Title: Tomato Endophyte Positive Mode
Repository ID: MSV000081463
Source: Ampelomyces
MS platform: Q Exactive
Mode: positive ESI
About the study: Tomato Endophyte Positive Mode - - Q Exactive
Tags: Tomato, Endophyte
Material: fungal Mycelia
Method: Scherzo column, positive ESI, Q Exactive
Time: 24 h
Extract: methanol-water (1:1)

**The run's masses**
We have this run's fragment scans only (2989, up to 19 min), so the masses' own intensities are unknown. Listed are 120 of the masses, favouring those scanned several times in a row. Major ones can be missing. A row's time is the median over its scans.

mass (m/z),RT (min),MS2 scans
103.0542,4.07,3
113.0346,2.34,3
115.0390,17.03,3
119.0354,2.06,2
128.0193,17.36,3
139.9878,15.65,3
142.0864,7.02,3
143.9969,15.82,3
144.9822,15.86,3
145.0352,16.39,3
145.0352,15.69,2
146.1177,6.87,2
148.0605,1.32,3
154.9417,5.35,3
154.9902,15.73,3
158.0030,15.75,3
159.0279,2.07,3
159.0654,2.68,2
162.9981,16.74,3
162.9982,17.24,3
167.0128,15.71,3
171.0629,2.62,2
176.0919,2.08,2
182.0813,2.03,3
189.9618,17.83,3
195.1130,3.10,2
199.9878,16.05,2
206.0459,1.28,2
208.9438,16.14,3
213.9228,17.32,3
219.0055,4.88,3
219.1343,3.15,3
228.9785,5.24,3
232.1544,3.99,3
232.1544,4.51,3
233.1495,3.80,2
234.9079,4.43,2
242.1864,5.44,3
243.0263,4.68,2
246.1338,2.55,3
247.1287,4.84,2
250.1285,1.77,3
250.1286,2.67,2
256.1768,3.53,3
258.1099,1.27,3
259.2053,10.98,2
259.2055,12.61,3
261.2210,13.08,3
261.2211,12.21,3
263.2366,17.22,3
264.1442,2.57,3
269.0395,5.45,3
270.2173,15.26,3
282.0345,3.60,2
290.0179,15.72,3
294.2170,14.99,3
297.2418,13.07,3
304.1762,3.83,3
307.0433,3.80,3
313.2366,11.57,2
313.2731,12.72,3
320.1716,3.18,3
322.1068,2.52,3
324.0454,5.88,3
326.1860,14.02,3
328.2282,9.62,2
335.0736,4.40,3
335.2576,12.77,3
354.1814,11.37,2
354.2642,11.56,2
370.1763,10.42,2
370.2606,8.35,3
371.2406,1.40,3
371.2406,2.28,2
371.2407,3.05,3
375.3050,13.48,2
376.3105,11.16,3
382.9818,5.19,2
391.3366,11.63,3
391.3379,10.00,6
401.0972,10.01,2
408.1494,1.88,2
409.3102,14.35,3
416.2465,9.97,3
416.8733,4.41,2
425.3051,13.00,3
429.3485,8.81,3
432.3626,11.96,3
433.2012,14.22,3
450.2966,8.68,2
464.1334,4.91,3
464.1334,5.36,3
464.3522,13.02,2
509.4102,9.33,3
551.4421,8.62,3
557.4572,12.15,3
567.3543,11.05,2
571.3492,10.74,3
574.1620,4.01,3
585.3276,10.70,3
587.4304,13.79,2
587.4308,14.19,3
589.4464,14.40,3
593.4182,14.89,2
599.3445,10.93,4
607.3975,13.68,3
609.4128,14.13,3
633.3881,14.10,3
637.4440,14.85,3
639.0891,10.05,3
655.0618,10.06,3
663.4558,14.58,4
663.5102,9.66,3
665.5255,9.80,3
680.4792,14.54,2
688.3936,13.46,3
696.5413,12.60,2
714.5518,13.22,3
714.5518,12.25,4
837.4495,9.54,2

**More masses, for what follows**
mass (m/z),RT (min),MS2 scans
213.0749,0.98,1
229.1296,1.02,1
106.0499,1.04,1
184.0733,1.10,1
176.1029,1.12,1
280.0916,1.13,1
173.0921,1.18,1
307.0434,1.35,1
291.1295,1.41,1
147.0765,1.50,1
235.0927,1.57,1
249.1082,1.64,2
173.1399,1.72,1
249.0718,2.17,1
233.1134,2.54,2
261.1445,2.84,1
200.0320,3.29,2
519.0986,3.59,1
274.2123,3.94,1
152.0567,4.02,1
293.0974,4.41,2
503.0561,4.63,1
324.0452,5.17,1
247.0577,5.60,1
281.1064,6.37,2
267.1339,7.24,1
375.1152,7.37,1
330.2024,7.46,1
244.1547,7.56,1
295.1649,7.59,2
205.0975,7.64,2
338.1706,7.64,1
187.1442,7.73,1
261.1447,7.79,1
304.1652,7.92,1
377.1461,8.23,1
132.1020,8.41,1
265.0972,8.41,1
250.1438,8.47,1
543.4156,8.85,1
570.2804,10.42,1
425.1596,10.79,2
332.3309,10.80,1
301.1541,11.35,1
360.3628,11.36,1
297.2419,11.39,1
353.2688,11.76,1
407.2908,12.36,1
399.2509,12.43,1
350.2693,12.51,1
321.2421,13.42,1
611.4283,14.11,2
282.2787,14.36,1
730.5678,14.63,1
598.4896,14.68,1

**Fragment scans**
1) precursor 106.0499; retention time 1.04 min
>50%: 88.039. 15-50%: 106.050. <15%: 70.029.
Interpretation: [M+H]+ of C3H7NO3, probably SERINE, NC(CO)C(=O)O. Likely class: Carboxylic acids and derivatives.
Annotated peaks:
  70.029: C3H4NO+
  88.039: C3H6NO2+
  106.050: precursor
Candidates for C3H7NO3 [M+H]+, with the chance of each:
  0.75 SERINE, NC(CO)C(=O)O
  0.25 none of these

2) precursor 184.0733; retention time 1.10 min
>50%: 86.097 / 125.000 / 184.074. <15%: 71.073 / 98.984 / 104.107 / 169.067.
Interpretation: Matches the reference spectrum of Phosphocholine. Formula C5H15NO4P, ion [M]+, structure C[N+](C)(C)CCOP(=O)(O)O. Compound class: Organic nitrogen compounds / Organonitrogen compounds.
Annotated peaks:
  86.097: C5H12N+
  98.984: H4O4P+
  104.107: C5H14NO+ choline
  125.000: C2H6O4P+
  184.074: precursor

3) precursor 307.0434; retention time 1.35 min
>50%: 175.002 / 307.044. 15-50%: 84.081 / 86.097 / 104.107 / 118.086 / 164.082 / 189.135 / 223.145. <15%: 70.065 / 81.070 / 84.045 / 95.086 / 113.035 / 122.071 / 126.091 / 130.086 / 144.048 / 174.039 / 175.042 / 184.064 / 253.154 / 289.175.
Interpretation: [M+K]+ of C10H12N4O5; best candidate, uncertain: Inosine, O=c1nc[nH]c2c1ncn2C1OC(CO)C(O)C1O. Another ion of the same compound would help confirm this.
Annotated peaks:
  70.065: C4H8N+
  81.070: C6H9+
  84.045: C4H6NO+
  84.081: C5H10N+
  95.086: C7H11+
  122.071: C6H8N3+
  126.091: C7H12NO+
  164.082: C8H10N3O+
  175.002: C5H4KN4O+
  307.044: precursor

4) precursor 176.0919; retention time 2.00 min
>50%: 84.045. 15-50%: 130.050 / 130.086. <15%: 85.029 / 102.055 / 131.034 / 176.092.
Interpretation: [M+H]+ of C7H13NO4, probably Poly(gamma-ethyl L-glutamate), CCOC(=O)CCC(N)C(=O)O. Likely class: Carboxylic acids and derivatives.
Annotated peaks:
  84.045: C4H6NO+
  85.029: C4H5O2+
  102.055: C4H8NO2+
  130.050: C5H8NO3+
  130.086: C6H12NO2+
  131.034: C5H7O4+
  176.092: precursor
Candidates for C7H13NO4 [M+H]+, with the chance of each:
  0.77 Poly(gamma-ethyl L-glutamate), CCOC(=O)CCC(N)C(=O)O
  0.23 none of these

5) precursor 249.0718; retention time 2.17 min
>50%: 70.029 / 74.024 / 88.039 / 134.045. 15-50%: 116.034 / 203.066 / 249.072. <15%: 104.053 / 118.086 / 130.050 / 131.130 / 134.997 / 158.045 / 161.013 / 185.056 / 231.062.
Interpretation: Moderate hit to Aspartyl-Aspartate, NC(CC(=O)O)C(=O)NC(CC(=O)O)C(=O)O; C8H12N2O7 as [M+H]+. The formula is firmer than the structure. Class: Organic acids and derivatives > Carboxylic acids and derivatives.
Annotated peaks:
  70.029: C3H4NO+
  74.024: C2H4NO2+
  88.039: C3H6NO2+
  116.034: C4H6NO3+
  130.050: C5H8NO3+
  134.045: C4H8NO4+
  158.045: C6H8NO4+
  185.056: C7H9N2O4+
  203.066: C7H11N2O5+
  231.062: C8H11N2O6+
  249.072: precursor

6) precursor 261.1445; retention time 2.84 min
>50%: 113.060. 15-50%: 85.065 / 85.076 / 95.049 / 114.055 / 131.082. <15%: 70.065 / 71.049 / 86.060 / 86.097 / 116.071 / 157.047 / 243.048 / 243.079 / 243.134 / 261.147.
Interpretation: [M+H]+ of C11H20N2O5, probably CC(=CC(=O)N(O)CCCC(N)C(=O)O)CCO. Likely class: Carboxylic acids and derivatives.
Annotated peaks:
  70.065: C4H8N+
  71.049: C4H7O+
  85.065: C5H9O+
  85.076: C4H9N2+
  86.060: C4H8NO+
  86.097: C5H12N+
  95.049: C6H7O+
  113.060: C6H9O2+
  114.055: C5H8NO2+
  116.071: C5H10NO2+
  131.082: C5H11N2O2+
  261.147: precursor
Candidates for C11H20N2O5 [M+H]+, with the chance of each:
  0.74 CC(=CC(=O)N(O)CCCC(N)C(=O)O)CCO
  0.26 none of these

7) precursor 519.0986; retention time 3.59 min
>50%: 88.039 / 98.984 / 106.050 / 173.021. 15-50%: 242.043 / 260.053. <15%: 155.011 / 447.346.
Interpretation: [2M+H]+ of C6H14NO8P; best candidate, uncertain: glycero-3-phosphoserine, NC(COP(=O)(O)OCC(O)CO)C(=O)O. Likely class: Glycerophospholipids. Another ion of the same compound would help confirm this.
Annotated peaks:
  88.039: C3H6NO2+
  98.984: H4O4P+
  106.050: C3H8NO3+
  155.011: C3H8O5P+
  173.021: C3H10O6P+
  242.043: C6H13NO7P+
  260.053: C6H15NO8P+

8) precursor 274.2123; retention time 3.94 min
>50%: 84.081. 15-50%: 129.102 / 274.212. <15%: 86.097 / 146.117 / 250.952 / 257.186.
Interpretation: [M+H]+ of C13H27N3O3; a weak lead is 6-amino-2-[[(2S)-2-aminoheptanoyl]amino]hexanoic acid, CCCCCC(N)C(=O)NC(CCCCN)C(=O)O or something close to it. Likely class: Carboxylic acids and derivatives.
Annotated peaks:
  84.081: C5H10N+
  86.097: C5H12N+
  129.102: C6H13N2O+
  257.186: C13H25N2O3+
  274.212: precursor

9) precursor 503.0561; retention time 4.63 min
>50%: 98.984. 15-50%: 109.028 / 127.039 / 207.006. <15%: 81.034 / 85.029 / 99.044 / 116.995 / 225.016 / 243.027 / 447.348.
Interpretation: [M+H]+ of C12H24O17P2; a weak lead is O=P(O)(O)OCC1OC(OC2C(COP(=O)(O)O)OC(O)C(O)C2O)C(O)C(O)C1O or something close to it. Likely class: Organooxygen compounds.
Annotated peaks:
  81.034: C5H5O+
  85.029: C4H5O2+
  98.984: H4O4P+
  99.044: C5H7O2+
  109.028: C6H5O2+
  127.039: C6H7O3+
  207.006: C6H8O6P+
  225.016: C6H10O7P+
  243.027: C6H12O8P+
Candidates for C12H24O17P2 [M+H]+, with the chance of each:
  0.18 O=P(O)(O)OCC1OC(OC2C(COP(=O)(O)O)OC(O)C(O)C2O)C(O)C(O)C1O
  0.10 O=P(O)(O)OCC1OC(OC2OC(COP(=O)(O)O)C(O)C(O)C2O)C(O)C(O)C1O
  0.09 O=P(O)(O)OCC1OC(OP(=O)(O)OCC2OC(O)C(O)C(O)C2O)C(O)C(O)C1O
  0.09 O=C(COP(=O)(O)OCC(=O)C(O)C(O)C(O)COP(=O)(O)O)C(O)C(O)C(O)CO
  0.05 O=P(O)(O)OC1C(O)C(O)C(O)C(O)C1OC1C(O)C(O)C(O)C(O)C1OP(=O)(O)O
  0.49 none of these

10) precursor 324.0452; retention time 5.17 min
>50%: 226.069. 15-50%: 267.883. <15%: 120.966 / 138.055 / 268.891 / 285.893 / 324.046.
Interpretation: [M+Na]+ of C8H16NO9P, probably N-Acetyl-glucosamine 1-phosphate, CC(=O)NC1C(OP(=O)(O)O)OC(CO)C(O)C1O. Likely class: Organooxygen compounds.
Annotated peaks:
  138.055: C7H8NO2+
  226.069: C8H13NNaO5+
  324.046: precursor
Candidates for C8H16NO9P [M+Na]+, with the chance of each:
  0.89 N-Acetyl-glucosamine 1-phosphate, CC(=O)NC1C(OP(=O)(O)O)OC(CO)C(O)C1O
  0.11 none of these

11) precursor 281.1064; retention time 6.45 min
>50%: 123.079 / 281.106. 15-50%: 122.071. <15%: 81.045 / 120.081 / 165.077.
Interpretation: [M+H]+ of C12H16N4O2S; best candidate, uncertain: Cc1ncc(Cn2c(C)c(CCO)sc2=O)c(N)n1.
Annotated peaks:
  81.045: C4H5N2+
  122.071: C6H8N3+
  123.079: C6H9N3+•
  165.077: C7H9N4O+
  281.106: precursor
Candidates for C12H16N4O2S [M+H]+, with the chance of each:
  0.66 Cc1ncc(Cn2c(C)c(CCO)sc2=O)c(N)n1
  0.34 none of these

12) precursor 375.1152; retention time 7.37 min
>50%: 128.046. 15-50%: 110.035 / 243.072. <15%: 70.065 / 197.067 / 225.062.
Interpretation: [M+H]+ of C13H18N4O9; a weak lead is Nc1c(C(=O)NC(CC(=O)O)C(=O)O)ncn1C1OC(CO)C(O)C1O or something close to it. Likely class: Purine nucleosides.
Annotated peaks:
  110.035: C4H4N3O+
  128.046: C4H6N3O2+
  225.062: C8H9N4O4+
  243.072: C8H11N4O5+
Candidates for C13H18N4O9 [M+H]+, with the chance of each:
  0.43 Nc1c(C(=O)NC(CC(=O)O)C(=O)O)ncn1C1OC(CO)C(O)C1O
  0.57 none of these

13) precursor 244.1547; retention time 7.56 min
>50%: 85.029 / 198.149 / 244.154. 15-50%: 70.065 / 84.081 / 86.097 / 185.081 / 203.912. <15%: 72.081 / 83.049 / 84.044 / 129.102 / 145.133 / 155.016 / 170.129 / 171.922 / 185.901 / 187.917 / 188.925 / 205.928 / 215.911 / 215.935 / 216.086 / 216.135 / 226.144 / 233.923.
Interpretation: [M+H]+ of CAR 5:1, C12H21NO4 (rule-based lipid annotation). Double-bond position and branching are not determined.
Annotated peaks:
  70.065: C4H8N+
  72.081: C4H10N+
  83.049: C5H7O+
  84.044: C4H6NO+
  84.081: C5H10N+
  85.029: C4H5O2+
  86.097: C5H12N+
  185.081: C9H13O4+
  198.149: C11H20NO2+
  226.144: C12H20NO3+
  244.154: precursor

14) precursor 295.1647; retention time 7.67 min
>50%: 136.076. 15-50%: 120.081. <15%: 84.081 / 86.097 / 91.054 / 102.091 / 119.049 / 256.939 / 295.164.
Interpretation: Tentative: H-Tyr-Leu-OH (C15H22N2O4, [M+H]+), CC(C)CC(NC(=O)C(N)Cc1ccc(O)cc1)C(=O)O, or a close isomer. (Carboxylic acids and derivatives).
Annotated peaks:
  84.081: C5H10N+
  86.097: C5H12N+
  91.054: C7H7+
  119.049: C8H7O+
  120.081: C8H10N+
  136.076: C8H10NO+
  295.164: precursor

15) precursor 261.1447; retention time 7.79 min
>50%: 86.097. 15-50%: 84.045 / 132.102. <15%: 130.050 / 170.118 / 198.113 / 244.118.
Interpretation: Neutral formula C11H20N2O5 ([M+H]+); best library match gamma-Glutamylleucine, SMILES CC(C)CC(N=C(O)CCC(N)C(=O)O)C(=O)O. A positional isomer or stereoisomer could give the same spectrum. Compound class: Organic acids and derivatives / Carboxylic acids and derivatives.
Annotated peaks:
  84.045: C4H6NO+
  86.097: C5H12N+
  130.050: C5H8NO3+
  132.102: C6H14NO2+
  170.118: C9H16NO2+
  198.113: C10H16NO3+
  244.118: C11H18NO5+

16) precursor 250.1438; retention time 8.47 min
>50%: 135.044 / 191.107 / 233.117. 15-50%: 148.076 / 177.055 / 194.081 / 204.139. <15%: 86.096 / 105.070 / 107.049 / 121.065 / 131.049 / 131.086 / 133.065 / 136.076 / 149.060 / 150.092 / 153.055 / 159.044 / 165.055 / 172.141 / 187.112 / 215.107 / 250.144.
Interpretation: Level 2: 3-dimethylallyl-l-tyrosine | C14H19NO3 | [M+H]+ | CC(C)=CCc1cc(CC(N)C(=O)O)ccc1O No standard was run, so an isomer is possible. Class: Organic acids and derivatives / Carboxylic acids and derivatives.
Annotated peaks:
  107.049: C7H7O+ hydroxybenzyl
  131.086: C10H11+
  133.065: C9H9O+
  135.044: C8H7O2+
  136.076: C8H10NO+ tyrosine immonium
  148.076: C9H10NO+
  149.060: C9H9O2+
  165.055: C9H9O3+
  177.055: C10H9O3+
  187.112: C13H15O+
  191.107: C12H15O2+
  194.081: C10H12NO3+
  204.139: C13H18NO+
  215.107: C14H15O2+
  233.117: C14H17O3+
  250.144: precursor

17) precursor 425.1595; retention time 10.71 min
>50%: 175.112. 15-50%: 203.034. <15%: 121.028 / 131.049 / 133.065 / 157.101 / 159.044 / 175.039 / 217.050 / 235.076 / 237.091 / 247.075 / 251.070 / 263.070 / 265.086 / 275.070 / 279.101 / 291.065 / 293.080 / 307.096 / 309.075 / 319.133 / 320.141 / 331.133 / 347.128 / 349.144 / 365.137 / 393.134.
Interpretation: [M+H]+ of C24H24O7; a weak lead is Butyrolactone I, COC(=O)C1(Cc2ccc(O)c(CC=C(C)C)c2)OC(=O)C(O)=C1c1ccc(O)cc1 or something close to it.
Annotated peaks:
  121.028: C7H5O2+
  131.049: C9H7O+
  133.065: C9H9O+
  157.101: C12H13+
  175.039: C10H7O3+
  175.112: C12H15O+
  203.034: C11H7O4+
  217.050: C12H9O4+
  237.091: C16H13O2+
  247.075: C17H11O2+
  263.070: C17H11O3+
  265.086: C17H13O3+
  275.070: C18H11O3+
  291.065: C18H11O4+
  293.080: C18H13O4+
  307.096: C19H15O4+
  319.133: C21H19O3+
  331.133: C22H19O3+
  347.128: C22H19O4+
  393.134: C23H21O6+

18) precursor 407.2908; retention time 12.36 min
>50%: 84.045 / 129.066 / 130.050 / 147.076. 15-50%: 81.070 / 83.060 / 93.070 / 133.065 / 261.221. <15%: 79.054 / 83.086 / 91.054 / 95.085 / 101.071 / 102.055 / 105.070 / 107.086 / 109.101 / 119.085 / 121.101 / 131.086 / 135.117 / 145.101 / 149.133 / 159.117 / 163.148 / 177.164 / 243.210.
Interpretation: [M+H]+ of FA 18:3 amide of glutamine, C23H38N2O4; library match, given at the level the spectrum supports. Double-bond position and branching are not determined. Class: N-acyl amide.
Annotated peaks:
  79.054: C6H7+
  81.070: C6H9+
  83.060: C4H7N2+
  84.045: C4H6NO+
  91.054: C7H7+
  93.070: C7H9+
  95.085: C7H11+
  101.071: C4H9N2O+
  102.055: C4H8NO2+
  105.070: C8H9+
  107.086: C8H11+
  109.101: C8H13+
  119.085: C9H11+
  121.101: C9H13+
  129.066: C5H9N2O2+
  130.050: C5H8NO3+
  131.086: C10H11+
  135.117: C10H15+
  145.101: C11H13+
  147.076: C5H11N2O3+
  149.133: C11H17+
  159.117: C12H15+
  163.148: C12H19+
  177.164: C13H21+
  243.210: C18H27+
  261.221: C18H29O+

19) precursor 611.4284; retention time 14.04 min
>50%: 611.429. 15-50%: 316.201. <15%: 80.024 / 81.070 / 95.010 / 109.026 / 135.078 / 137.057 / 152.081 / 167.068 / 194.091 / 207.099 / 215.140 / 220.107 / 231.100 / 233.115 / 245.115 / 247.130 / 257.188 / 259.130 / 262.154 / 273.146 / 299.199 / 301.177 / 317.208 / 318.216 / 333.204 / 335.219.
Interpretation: Tentatively the lipid FA 35:6;O4 methyl ester (C36H60O6, [M+Na]+).
Annotated peaks:
  95.010: C3H4NaO2+
  109.026: C4H6NaO2+
  135.078: C7H12NaO+
  137.057: C6H10NaO2+
  167.068: C7H12NaO3+
  207.099: C10H16NaO3+
  215.140: C13H20NaO+
  231.100: C12H16NaO3+
  233.115: C12H18NaO3+
  245.115: C13H18NaO3+
  247.130: C13H20NaO3+
  257.188: C16H26NaO+
  259.130: C14H20NaO3+
  299.199: C18H28NaO2+
  301.177: C17H26NaO3+
  316.201: C18H29NaO3+•
  317.208: C18H30NaO3+
  333.204: C18H30NaO4+
  335.219: C18H32NaO4+
  611.429: precursor

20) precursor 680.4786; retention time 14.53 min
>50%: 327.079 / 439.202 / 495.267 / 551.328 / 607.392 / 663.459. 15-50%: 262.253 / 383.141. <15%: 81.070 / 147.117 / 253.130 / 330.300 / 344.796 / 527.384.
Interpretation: [M+NH4]+ of C42H63O4P; best candidate, uncertain: Tris(2,4-di-tert-butylphenyl)phosphate, CC(C)(C)c1ccc(OP(=O)(Oc2ccc(C(C)(C)C)cc2C(C)(C)C)Oc2ccc(C(C)(C)C)cc2C(C)(C)C)c(C(C)(C)C)c1. Likely class: Organic phosphoric acids and derivatives.
Annotated peaks:
  81.070: C6H9+
  147.117: C11H15+
  262.253: C18H32N+
  327.079: C18H16O4P+
  383.141: C22H24O4P+
  439.202: C26H32O4P+
  495.267: C30H40O4P+
  551.328: C34H48O4P+
  607.392: C38H56O4P+
Candidates for C42H63O4P [M+NH4]+, with the chance of each:
  0.66 Tris(2,4-di-tert-butylphenyl)phosphate, CC(C)(C)c1ccc(OP(=O)(Oc2ccc(C(C)(C)C)cc2C(C)(C)C)Oc2ccc(C(C)(C)C)cc2C(C)(C)C)c(C(C)(C)C)c1
  0.34 none of these

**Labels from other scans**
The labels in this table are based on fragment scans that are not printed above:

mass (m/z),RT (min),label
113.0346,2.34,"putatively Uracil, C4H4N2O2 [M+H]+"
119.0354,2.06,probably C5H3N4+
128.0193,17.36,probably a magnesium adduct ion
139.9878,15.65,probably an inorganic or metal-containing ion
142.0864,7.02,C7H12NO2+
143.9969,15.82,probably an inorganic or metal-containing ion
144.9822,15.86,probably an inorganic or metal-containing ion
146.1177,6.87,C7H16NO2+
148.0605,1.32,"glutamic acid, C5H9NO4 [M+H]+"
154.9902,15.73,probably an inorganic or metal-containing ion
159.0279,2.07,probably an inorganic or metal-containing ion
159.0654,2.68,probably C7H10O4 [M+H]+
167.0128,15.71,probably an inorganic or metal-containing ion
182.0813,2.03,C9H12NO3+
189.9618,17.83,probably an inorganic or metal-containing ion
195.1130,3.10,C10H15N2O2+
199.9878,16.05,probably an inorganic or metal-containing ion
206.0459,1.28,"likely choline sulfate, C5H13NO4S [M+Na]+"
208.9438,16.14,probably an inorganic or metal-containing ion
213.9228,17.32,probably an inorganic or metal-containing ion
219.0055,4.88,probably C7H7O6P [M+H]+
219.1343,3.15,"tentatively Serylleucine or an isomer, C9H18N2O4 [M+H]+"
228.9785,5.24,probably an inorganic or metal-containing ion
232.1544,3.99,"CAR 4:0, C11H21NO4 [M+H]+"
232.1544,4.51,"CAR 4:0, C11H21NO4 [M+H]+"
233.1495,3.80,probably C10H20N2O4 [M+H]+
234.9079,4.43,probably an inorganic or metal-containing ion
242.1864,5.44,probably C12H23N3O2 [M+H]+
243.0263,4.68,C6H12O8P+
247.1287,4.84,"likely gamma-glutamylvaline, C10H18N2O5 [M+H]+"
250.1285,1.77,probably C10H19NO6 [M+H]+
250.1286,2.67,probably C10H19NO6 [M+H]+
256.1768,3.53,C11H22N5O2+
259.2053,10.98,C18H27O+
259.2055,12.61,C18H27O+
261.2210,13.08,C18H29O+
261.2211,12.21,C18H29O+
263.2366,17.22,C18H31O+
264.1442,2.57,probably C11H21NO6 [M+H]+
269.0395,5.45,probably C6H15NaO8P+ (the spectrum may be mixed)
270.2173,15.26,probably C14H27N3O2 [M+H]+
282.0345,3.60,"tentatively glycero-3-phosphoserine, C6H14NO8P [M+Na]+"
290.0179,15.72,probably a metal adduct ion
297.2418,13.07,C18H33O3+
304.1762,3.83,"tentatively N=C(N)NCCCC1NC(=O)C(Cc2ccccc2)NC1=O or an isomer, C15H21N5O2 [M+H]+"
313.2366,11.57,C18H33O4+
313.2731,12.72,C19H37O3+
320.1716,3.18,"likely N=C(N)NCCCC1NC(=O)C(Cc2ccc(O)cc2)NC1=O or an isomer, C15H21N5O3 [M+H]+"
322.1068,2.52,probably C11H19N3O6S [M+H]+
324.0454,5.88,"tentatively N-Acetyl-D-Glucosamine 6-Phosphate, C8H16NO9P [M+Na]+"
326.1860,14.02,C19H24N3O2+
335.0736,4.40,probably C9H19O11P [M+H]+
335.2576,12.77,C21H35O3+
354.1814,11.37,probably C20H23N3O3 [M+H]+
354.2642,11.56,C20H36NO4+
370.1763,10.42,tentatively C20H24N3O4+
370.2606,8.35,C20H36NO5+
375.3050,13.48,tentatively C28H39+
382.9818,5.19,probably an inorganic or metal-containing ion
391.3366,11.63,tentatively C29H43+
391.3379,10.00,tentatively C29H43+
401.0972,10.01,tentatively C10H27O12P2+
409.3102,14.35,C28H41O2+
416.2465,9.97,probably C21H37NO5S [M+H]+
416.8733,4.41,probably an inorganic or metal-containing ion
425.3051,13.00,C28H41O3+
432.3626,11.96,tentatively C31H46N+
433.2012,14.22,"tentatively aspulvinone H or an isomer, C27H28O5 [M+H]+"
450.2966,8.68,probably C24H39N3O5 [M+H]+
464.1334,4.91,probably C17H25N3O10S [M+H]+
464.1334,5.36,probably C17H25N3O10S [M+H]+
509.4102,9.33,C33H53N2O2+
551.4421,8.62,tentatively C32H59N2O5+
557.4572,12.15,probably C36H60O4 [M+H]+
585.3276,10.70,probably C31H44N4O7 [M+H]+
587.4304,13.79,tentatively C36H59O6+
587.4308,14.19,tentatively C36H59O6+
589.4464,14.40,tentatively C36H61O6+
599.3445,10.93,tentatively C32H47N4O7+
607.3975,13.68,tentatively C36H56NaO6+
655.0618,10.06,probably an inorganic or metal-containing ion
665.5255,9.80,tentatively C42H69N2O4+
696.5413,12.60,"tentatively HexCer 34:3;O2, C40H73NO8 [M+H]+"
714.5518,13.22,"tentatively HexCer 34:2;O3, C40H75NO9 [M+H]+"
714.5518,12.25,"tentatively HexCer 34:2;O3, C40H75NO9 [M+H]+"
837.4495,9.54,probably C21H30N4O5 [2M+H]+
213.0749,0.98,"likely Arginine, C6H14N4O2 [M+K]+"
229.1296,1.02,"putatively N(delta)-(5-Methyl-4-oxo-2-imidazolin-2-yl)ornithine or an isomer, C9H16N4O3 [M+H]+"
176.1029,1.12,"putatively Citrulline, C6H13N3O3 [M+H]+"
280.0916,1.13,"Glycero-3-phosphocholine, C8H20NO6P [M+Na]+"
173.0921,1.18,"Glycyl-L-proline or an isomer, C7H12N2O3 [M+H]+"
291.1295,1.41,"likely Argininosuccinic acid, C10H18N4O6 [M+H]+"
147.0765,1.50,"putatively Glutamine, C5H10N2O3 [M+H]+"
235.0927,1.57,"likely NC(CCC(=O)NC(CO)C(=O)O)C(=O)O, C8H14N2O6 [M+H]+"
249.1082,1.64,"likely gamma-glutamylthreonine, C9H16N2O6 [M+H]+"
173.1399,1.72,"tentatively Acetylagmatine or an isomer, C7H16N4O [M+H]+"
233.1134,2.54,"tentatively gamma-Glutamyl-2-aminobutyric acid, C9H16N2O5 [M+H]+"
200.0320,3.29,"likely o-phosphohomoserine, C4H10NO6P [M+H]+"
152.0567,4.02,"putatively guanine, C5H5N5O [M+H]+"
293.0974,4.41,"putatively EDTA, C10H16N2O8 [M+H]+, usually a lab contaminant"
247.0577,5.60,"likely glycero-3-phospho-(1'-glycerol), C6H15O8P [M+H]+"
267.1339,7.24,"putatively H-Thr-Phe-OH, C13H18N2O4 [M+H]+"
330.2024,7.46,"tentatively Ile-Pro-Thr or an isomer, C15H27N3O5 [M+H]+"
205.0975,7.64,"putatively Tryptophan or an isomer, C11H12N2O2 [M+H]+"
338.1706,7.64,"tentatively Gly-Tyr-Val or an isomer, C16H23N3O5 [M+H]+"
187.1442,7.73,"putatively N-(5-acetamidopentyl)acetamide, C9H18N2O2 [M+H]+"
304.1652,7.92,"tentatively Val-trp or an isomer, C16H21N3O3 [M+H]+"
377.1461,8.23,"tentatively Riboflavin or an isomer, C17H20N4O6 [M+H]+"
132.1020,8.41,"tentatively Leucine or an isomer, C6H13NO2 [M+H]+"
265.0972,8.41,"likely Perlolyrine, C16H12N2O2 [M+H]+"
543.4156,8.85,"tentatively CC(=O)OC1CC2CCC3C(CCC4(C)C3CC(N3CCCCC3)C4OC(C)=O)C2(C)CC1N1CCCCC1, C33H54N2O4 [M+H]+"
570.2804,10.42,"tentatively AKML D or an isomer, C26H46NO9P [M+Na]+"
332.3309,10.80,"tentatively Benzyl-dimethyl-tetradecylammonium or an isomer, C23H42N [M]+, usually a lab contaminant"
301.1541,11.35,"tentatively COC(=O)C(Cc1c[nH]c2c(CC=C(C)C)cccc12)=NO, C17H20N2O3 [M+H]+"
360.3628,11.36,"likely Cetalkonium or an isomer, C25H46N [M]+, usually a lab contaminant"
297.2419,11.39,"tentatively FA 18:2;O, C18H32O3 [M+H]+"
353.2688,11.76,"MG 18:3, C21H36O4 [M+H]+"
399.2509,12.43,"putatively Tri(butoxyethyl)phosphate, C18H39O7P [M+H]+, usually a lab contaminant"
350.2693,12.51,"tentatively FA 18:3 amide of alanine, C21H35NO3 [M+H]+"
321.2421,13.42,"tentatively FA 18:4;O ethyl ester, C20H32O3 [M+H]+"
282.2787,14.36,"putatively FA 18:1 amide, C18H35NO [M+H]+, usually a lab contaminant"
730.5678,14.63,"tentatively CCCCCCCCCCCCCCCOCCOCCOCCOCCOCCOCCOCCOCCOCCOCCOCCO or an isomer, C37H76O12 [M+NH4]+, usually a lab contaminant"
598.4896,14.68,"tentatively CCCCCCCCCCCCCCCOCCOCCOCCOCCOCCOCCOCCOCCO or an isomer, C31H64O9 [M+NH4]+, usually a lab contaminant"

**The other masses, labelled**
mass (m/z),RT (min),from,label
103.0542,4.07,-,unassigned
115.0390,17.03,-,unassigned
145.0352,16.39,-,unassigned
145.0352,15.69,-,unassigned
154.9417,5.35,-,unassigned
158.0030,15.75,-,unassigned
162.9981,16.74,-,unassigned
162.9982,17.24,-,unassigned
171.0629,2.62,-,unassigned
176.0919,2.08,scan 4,"likely Poly(gamma-ethyl L-glutamate), C7H13NO4 [M+H]+"
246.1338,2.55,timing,probably [M+H-H2O]+ of the molecule that gives 264.1442 (C11H21NO6)
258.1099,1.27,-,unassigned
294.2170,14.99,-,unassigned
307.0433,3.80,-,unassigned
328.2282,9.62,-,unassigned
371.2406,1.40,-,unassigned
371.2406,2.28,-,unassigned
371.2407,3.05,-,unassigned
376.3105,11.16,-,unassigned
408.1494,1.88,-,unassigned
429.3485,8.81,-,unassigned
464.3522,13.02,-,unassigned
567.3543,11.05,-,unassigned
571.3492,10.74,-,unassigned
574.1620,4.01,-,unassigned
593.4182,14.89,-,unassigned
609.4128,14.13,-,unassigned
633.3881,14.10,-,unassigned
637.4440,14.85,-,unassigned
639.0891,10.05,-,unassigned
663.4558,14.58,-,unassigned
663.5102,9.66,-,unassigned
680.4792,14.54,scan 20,"tentatively Tris(2,4-di-tert-butylphenyl)phosphate, C42H63O4P [M+NH4]+, usually a lab contaminant"
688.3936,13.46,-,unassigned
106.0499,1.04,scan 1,"likely SERINE, C3H7NO3 [M+H]+"
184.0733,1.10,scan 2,"putatively Phosphocholine, C5H15NO4P [M]+"
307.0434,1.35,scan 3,"tentatively Inosine, C10H12N4O5 [M+K]+"
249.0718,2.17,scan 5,"tentatively Aspartyl-Aspartate or an isomer, C8H12N2O7 [M+H]+"
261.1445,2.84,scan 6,"likely CC(=CC(=O)N(O)CCCC(N)C(=O)O)CCO, C11H20N2O5 [M+H]+"
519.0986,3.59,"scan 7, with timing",probably [2M+H]+ of the molecule that gives 282.0345 (tentatively glycero-3-phosphoserine)
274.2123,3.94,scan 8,"tentatively 6-amino-2-[[(2S)-2-aminoheptanoyl]amino]hexanoic acid or an isomer, C13H27N3O3 [M+H]+"
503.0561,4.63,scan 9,"tentatively O=P(O)(O)OCC1OC(OC2C(COP(=O)(O)O)OC(O)C(O)C2O)C(O)C(O)C1O or an isomer, C12H24O17P2 [M+H]+"
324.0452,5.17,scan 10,"likely N-Acetyl-glucosamine 1-phosphate, C8H16NO9P [M+Na]+"
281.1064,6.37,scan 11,"tentatively Cc1ncc(Cn2c(C)c(CCO)sc2=O)c(N)n1, C12H16N4O2S [M+H]+"
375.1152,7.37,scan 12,"tentatively Nc1c(C(=O)NC(CC(=O)O)C(=O)O)ncn1C1OC(CO)C(O)C1O or an isomer, C13H18N4O9 [M+H]+"
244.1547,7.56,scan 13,"CAR 5:1, C12H21NO4 [M+H]+"
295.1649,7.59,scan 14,"tentatively H-Tyr-Leu-OH or an isomer, C15H22N2O4 [M+H]+"
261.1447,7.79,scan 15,"putatively gamma-Glutamylleucine or an isomer, C11H20N2O5 [M+H]+"
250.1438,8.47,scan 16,"putatively 3-dimethylallyl-l-tyrosine, C14H19NO3 [M+H]+"
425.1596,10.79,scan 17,"tentatively Butyrolactone I or an isomer, C24H24O7 [M+H]+"
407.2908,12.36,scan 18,"putatively FA 18:3 amide of glutamine, C23H38N2O4 [M+H]+"
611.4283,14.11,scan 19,"tentatively FA 35:6;O4 methyl ester, C36H60O6 [M+Na]+"

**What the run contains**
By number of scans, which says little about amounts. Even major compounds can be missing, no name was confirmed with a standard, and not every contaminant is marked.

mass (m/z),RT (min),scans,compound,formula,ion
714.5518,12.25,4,tentatively HexCer 34:2;O3,C40H75NO9,[M+H]+
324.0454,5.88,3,tentatively N-Acetyl-D-Glucosamine 6-Phosphate,C8H16NO9P,[M+Na]+
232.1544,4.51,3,CAR 4:0,C11H21NO4,[M+H]+
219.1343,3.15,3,tentatively Serylleucine or an isomer,C9H18N2O4,[M+H]+
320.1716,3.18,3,likely N=C(N)NCCCC1NC(=O)C(Cc2ccc(O)cc2)NC1=O or an isomer,C15H21N5O3,[M+H]+
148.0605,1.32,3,glutamic acid,C5H9NO4,[M+H]+
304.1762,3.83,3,tentatively N=C(N)NCCCC1NC(=O)C(Cc2ccccc2)NC1=O or an isomer,C15H21N5O2,[M+H]+
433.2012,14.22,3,tentatively aspulvinone H or an isomer,C27H28O5,[M+H]+
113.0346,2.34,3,putatively Uracil,C4H4N2O2,[M+H]+
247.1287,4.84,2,likely gamma-glutamylvaline,C10H18N2O5,[M+H]+
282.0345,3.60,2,tentatively glycero-3-phosphoserine,C6H14NO8P,[M+Na]+
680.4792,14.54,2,"tentatively Tris(2,4-di-tert-butylphenyl)phosphate, usually a lab contaminant",C42H63O4P,[M+NH4]+
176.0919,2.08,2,likely Poly(gamma-ethyl L-glutamate),C7H13NO4,[M+H]+
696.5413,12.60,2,tentatively HexCer 34:3;O2,C40H73NO8,[M+H]+
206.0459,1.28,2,likely choline sulfate,C5H13NO4S,[M+Na]+
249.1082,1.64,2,likely gamma-glutamylthreonine,C9H16N2O6,[M+H]+
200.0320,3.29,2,likely o-phosphohomoserine,C4H10NO6P,[M+H]+
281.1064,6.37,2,tentatively Cc1ncc(Cn2c(C)c(CCO)sc2=O)c(N)n1,C12H16N4O2S,[M+H]+
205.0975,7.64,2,putatively Tryptophan or an isomer,C11H12N2O2,[M+H]+
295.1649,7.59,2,tentatively H-Tyr-Leu-OH or an isomer,C15H22N2O4,[M+H]+
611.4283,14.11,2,tentatively FA 35:6;O4 methyl ester,C36H60O6,[M+Na]+
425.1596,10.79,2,tentatively Butyrolactone I or an isomer,C24H24O7,[M+H]+
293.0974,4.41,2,"putatively EDTA, usually a lab contaminant",C10H16N2O8,[M+H]+
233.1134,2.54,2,tentatively gamma-Glutamyl-2-aminobutyric acid,C9H16N2O5,[M+H]+
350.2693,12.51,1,tentatively FA 18:3 amide of alanine,C21H35NO3,[M+H]+
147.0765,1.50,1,putatively Glutamine,C5H10N2O3,[M+H]+
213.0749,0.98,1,likely Arginine,C6H14N4O2,[M+K]+
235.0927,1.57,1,likely NC(CCC(=O)NC(CO)C(=O)O)C(=O)O,C8H14N2O6,[M+H]+
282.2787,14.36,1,"putatively FA 18:1 amide, usually a lab contaminant",C18H35NO,[M+H]+
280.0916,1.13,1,Glycero-3-phosphocholine,C8H20NO6P,[M+Na]+
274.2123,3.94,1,tentatively 6-amino-2-[[(2S)-2-aminoheptanoyl]amino]hexanoic acid or an isomer,C13H27N3O3,[M+H]+
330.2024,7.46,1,tentatively Ile-Pro-Thr or an isomer,C15H27N3O5,[M+H]+
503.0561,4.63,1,tentatively O=P(O)(O)OCC1OC(OC2C(COP(=O)(O)O)OC(O)C(O)C2O)C(O)C(O)C1O or an isomer,C12H24O17P2,[M+H]+
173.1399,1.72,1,tentatively Acetylagmatine or an isomer,C7H16N4O,[M+H]+
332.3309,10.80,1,"tentatively Benzyl-dimethyl-tetradecylammonium or an isomer, usually a lab contaminant",C23H42N,[M]+
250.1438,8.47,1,putatively 3-dimethylallyl-l-tyrosine,C14H19NO3,[M+H]+
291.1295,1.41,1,likely Argininosuccinic acid,C10H18N4O6,[M+H]+
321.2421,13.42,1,tentatively FA 18:4;O ethyl ester,C20H32O3,[M+H]+
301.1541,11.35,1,tentatively COC(=O)C(Cc1c[nH]c2c(CC=C(C)C)cccc12)=NO,C17H20N2O3,[M+H]+
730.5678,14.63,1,"tentatively CCCCCCCCCCCCCCCOCCOCCOCCOCCOCCOCCOCCOCCOCCOCCOCCO or an isomer, usually a lab contaminant",C37H76O12,[M+NH4]+
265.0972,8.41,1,likely Perlolyrine,C16H12N2O2,[M+H]+
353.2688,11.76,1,MG 18:3,C21H36O4,[M+H]+
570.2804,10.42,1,tentatively AKML D or an isomer,C26H46NO9P,[M+Na]+
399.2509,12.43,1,"putatively Tri(butoxyethyl)phosphate, usually a lab contaminant",C18H39O7P,[M+H]+
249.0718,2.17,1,tentatively Aspartyl-Aspartate or an isomer,C8H12N2O7,[M+H]+
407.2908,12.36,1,putatively FA 18:3 amide of glutamine,C23H38N2O4,[M+H]+
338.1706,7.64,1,tentatively Gly-Tyr-Val or an isomer,C16H23N3O5,[M+H]+
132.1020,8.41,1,tentatively Leucine or an isomer,C6H13NO2,[M+H]+
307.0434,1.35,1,tentatively Inosine,C10H12N4O5,[M+K]+
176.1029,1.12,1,putatively Citrulline,C6H13N3O3,[M+H]+
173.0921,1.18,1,Glycyl-L-proline or an isomer,C7H12N2O3,[M+H]+
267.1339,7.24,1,putatively H-Thr-Phe-OH,C13H18N2O4,[M+H]+
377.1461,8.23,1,tentatively Riboflavin or an isomer,C17H20N4O6,[M+H]+
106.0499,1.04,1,likely SERINE,C3H7NO3,[M+H]+
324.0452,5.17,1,likely N-Acetyl-glucosamine 1-phosphate,C8H16NO9P,[M+Na]+
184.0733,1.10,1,putatively Phosphocholine,C5H15NO4P,[M]+
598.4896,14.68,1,"tentatively CCCCCCCCCCCCCCCOCCOCCOCCOCCOCCOCCOCCOCCO or an isomer, usually a lab contaminant",C31H64O9,[M+NH4]+
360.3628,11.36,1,"likely Cetalkonium or an isomer, usually a lab contaminant",C25H46N,[M]+
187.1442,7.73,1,putatively N-(5-acetamidopentyl)acetamide,C9H18N2O2,[M+H]+
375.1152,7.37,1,tentatively Nc1c(C(=O)NC(CC(=O)O)C(=O)O)ncn1C1OC(CO)C(O)C1O or an isomer,C13H18N4O9,[M+H]+
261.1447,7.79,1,putatively gamma-Glutamylleucine or an isomer,C11H20N2O5,[M+H]+
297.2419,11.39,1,tentatively FA 18:2;O,C18H32O3,[M+H]+
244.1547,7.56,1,CAR 5:1,C12H21NO4,[M+H]+
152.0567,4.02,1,putatively guanine,C5H5N5O,[M+H]+
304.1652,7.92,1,tentatively Val-trp or an isomer,C16H21N3O3,[M+H]+
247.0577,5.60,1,likely glycero-3-phospho-(1'-glycerol),C6H15O8P,[M+H]+
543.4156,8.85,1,tentatively CC(=O)OC1CC2CCC3C(CCC4(C)C3CC(N3CCCCC3)C4OC(C)=O)C2(C)CC1N1CCCCC1,C33H54N2O4,[M+H]+
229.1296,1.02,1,putatively N(delta)-(5-Methyl-4-oxo-2-imidazolin-2-yl)ornithine or an isomer,C9H16N4O3,[M+H]+
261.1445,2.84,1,likely CC(=CC(=O)N(O)CCCC(N)C(=O)O)CCO,C11H20N2O5,[M+H]+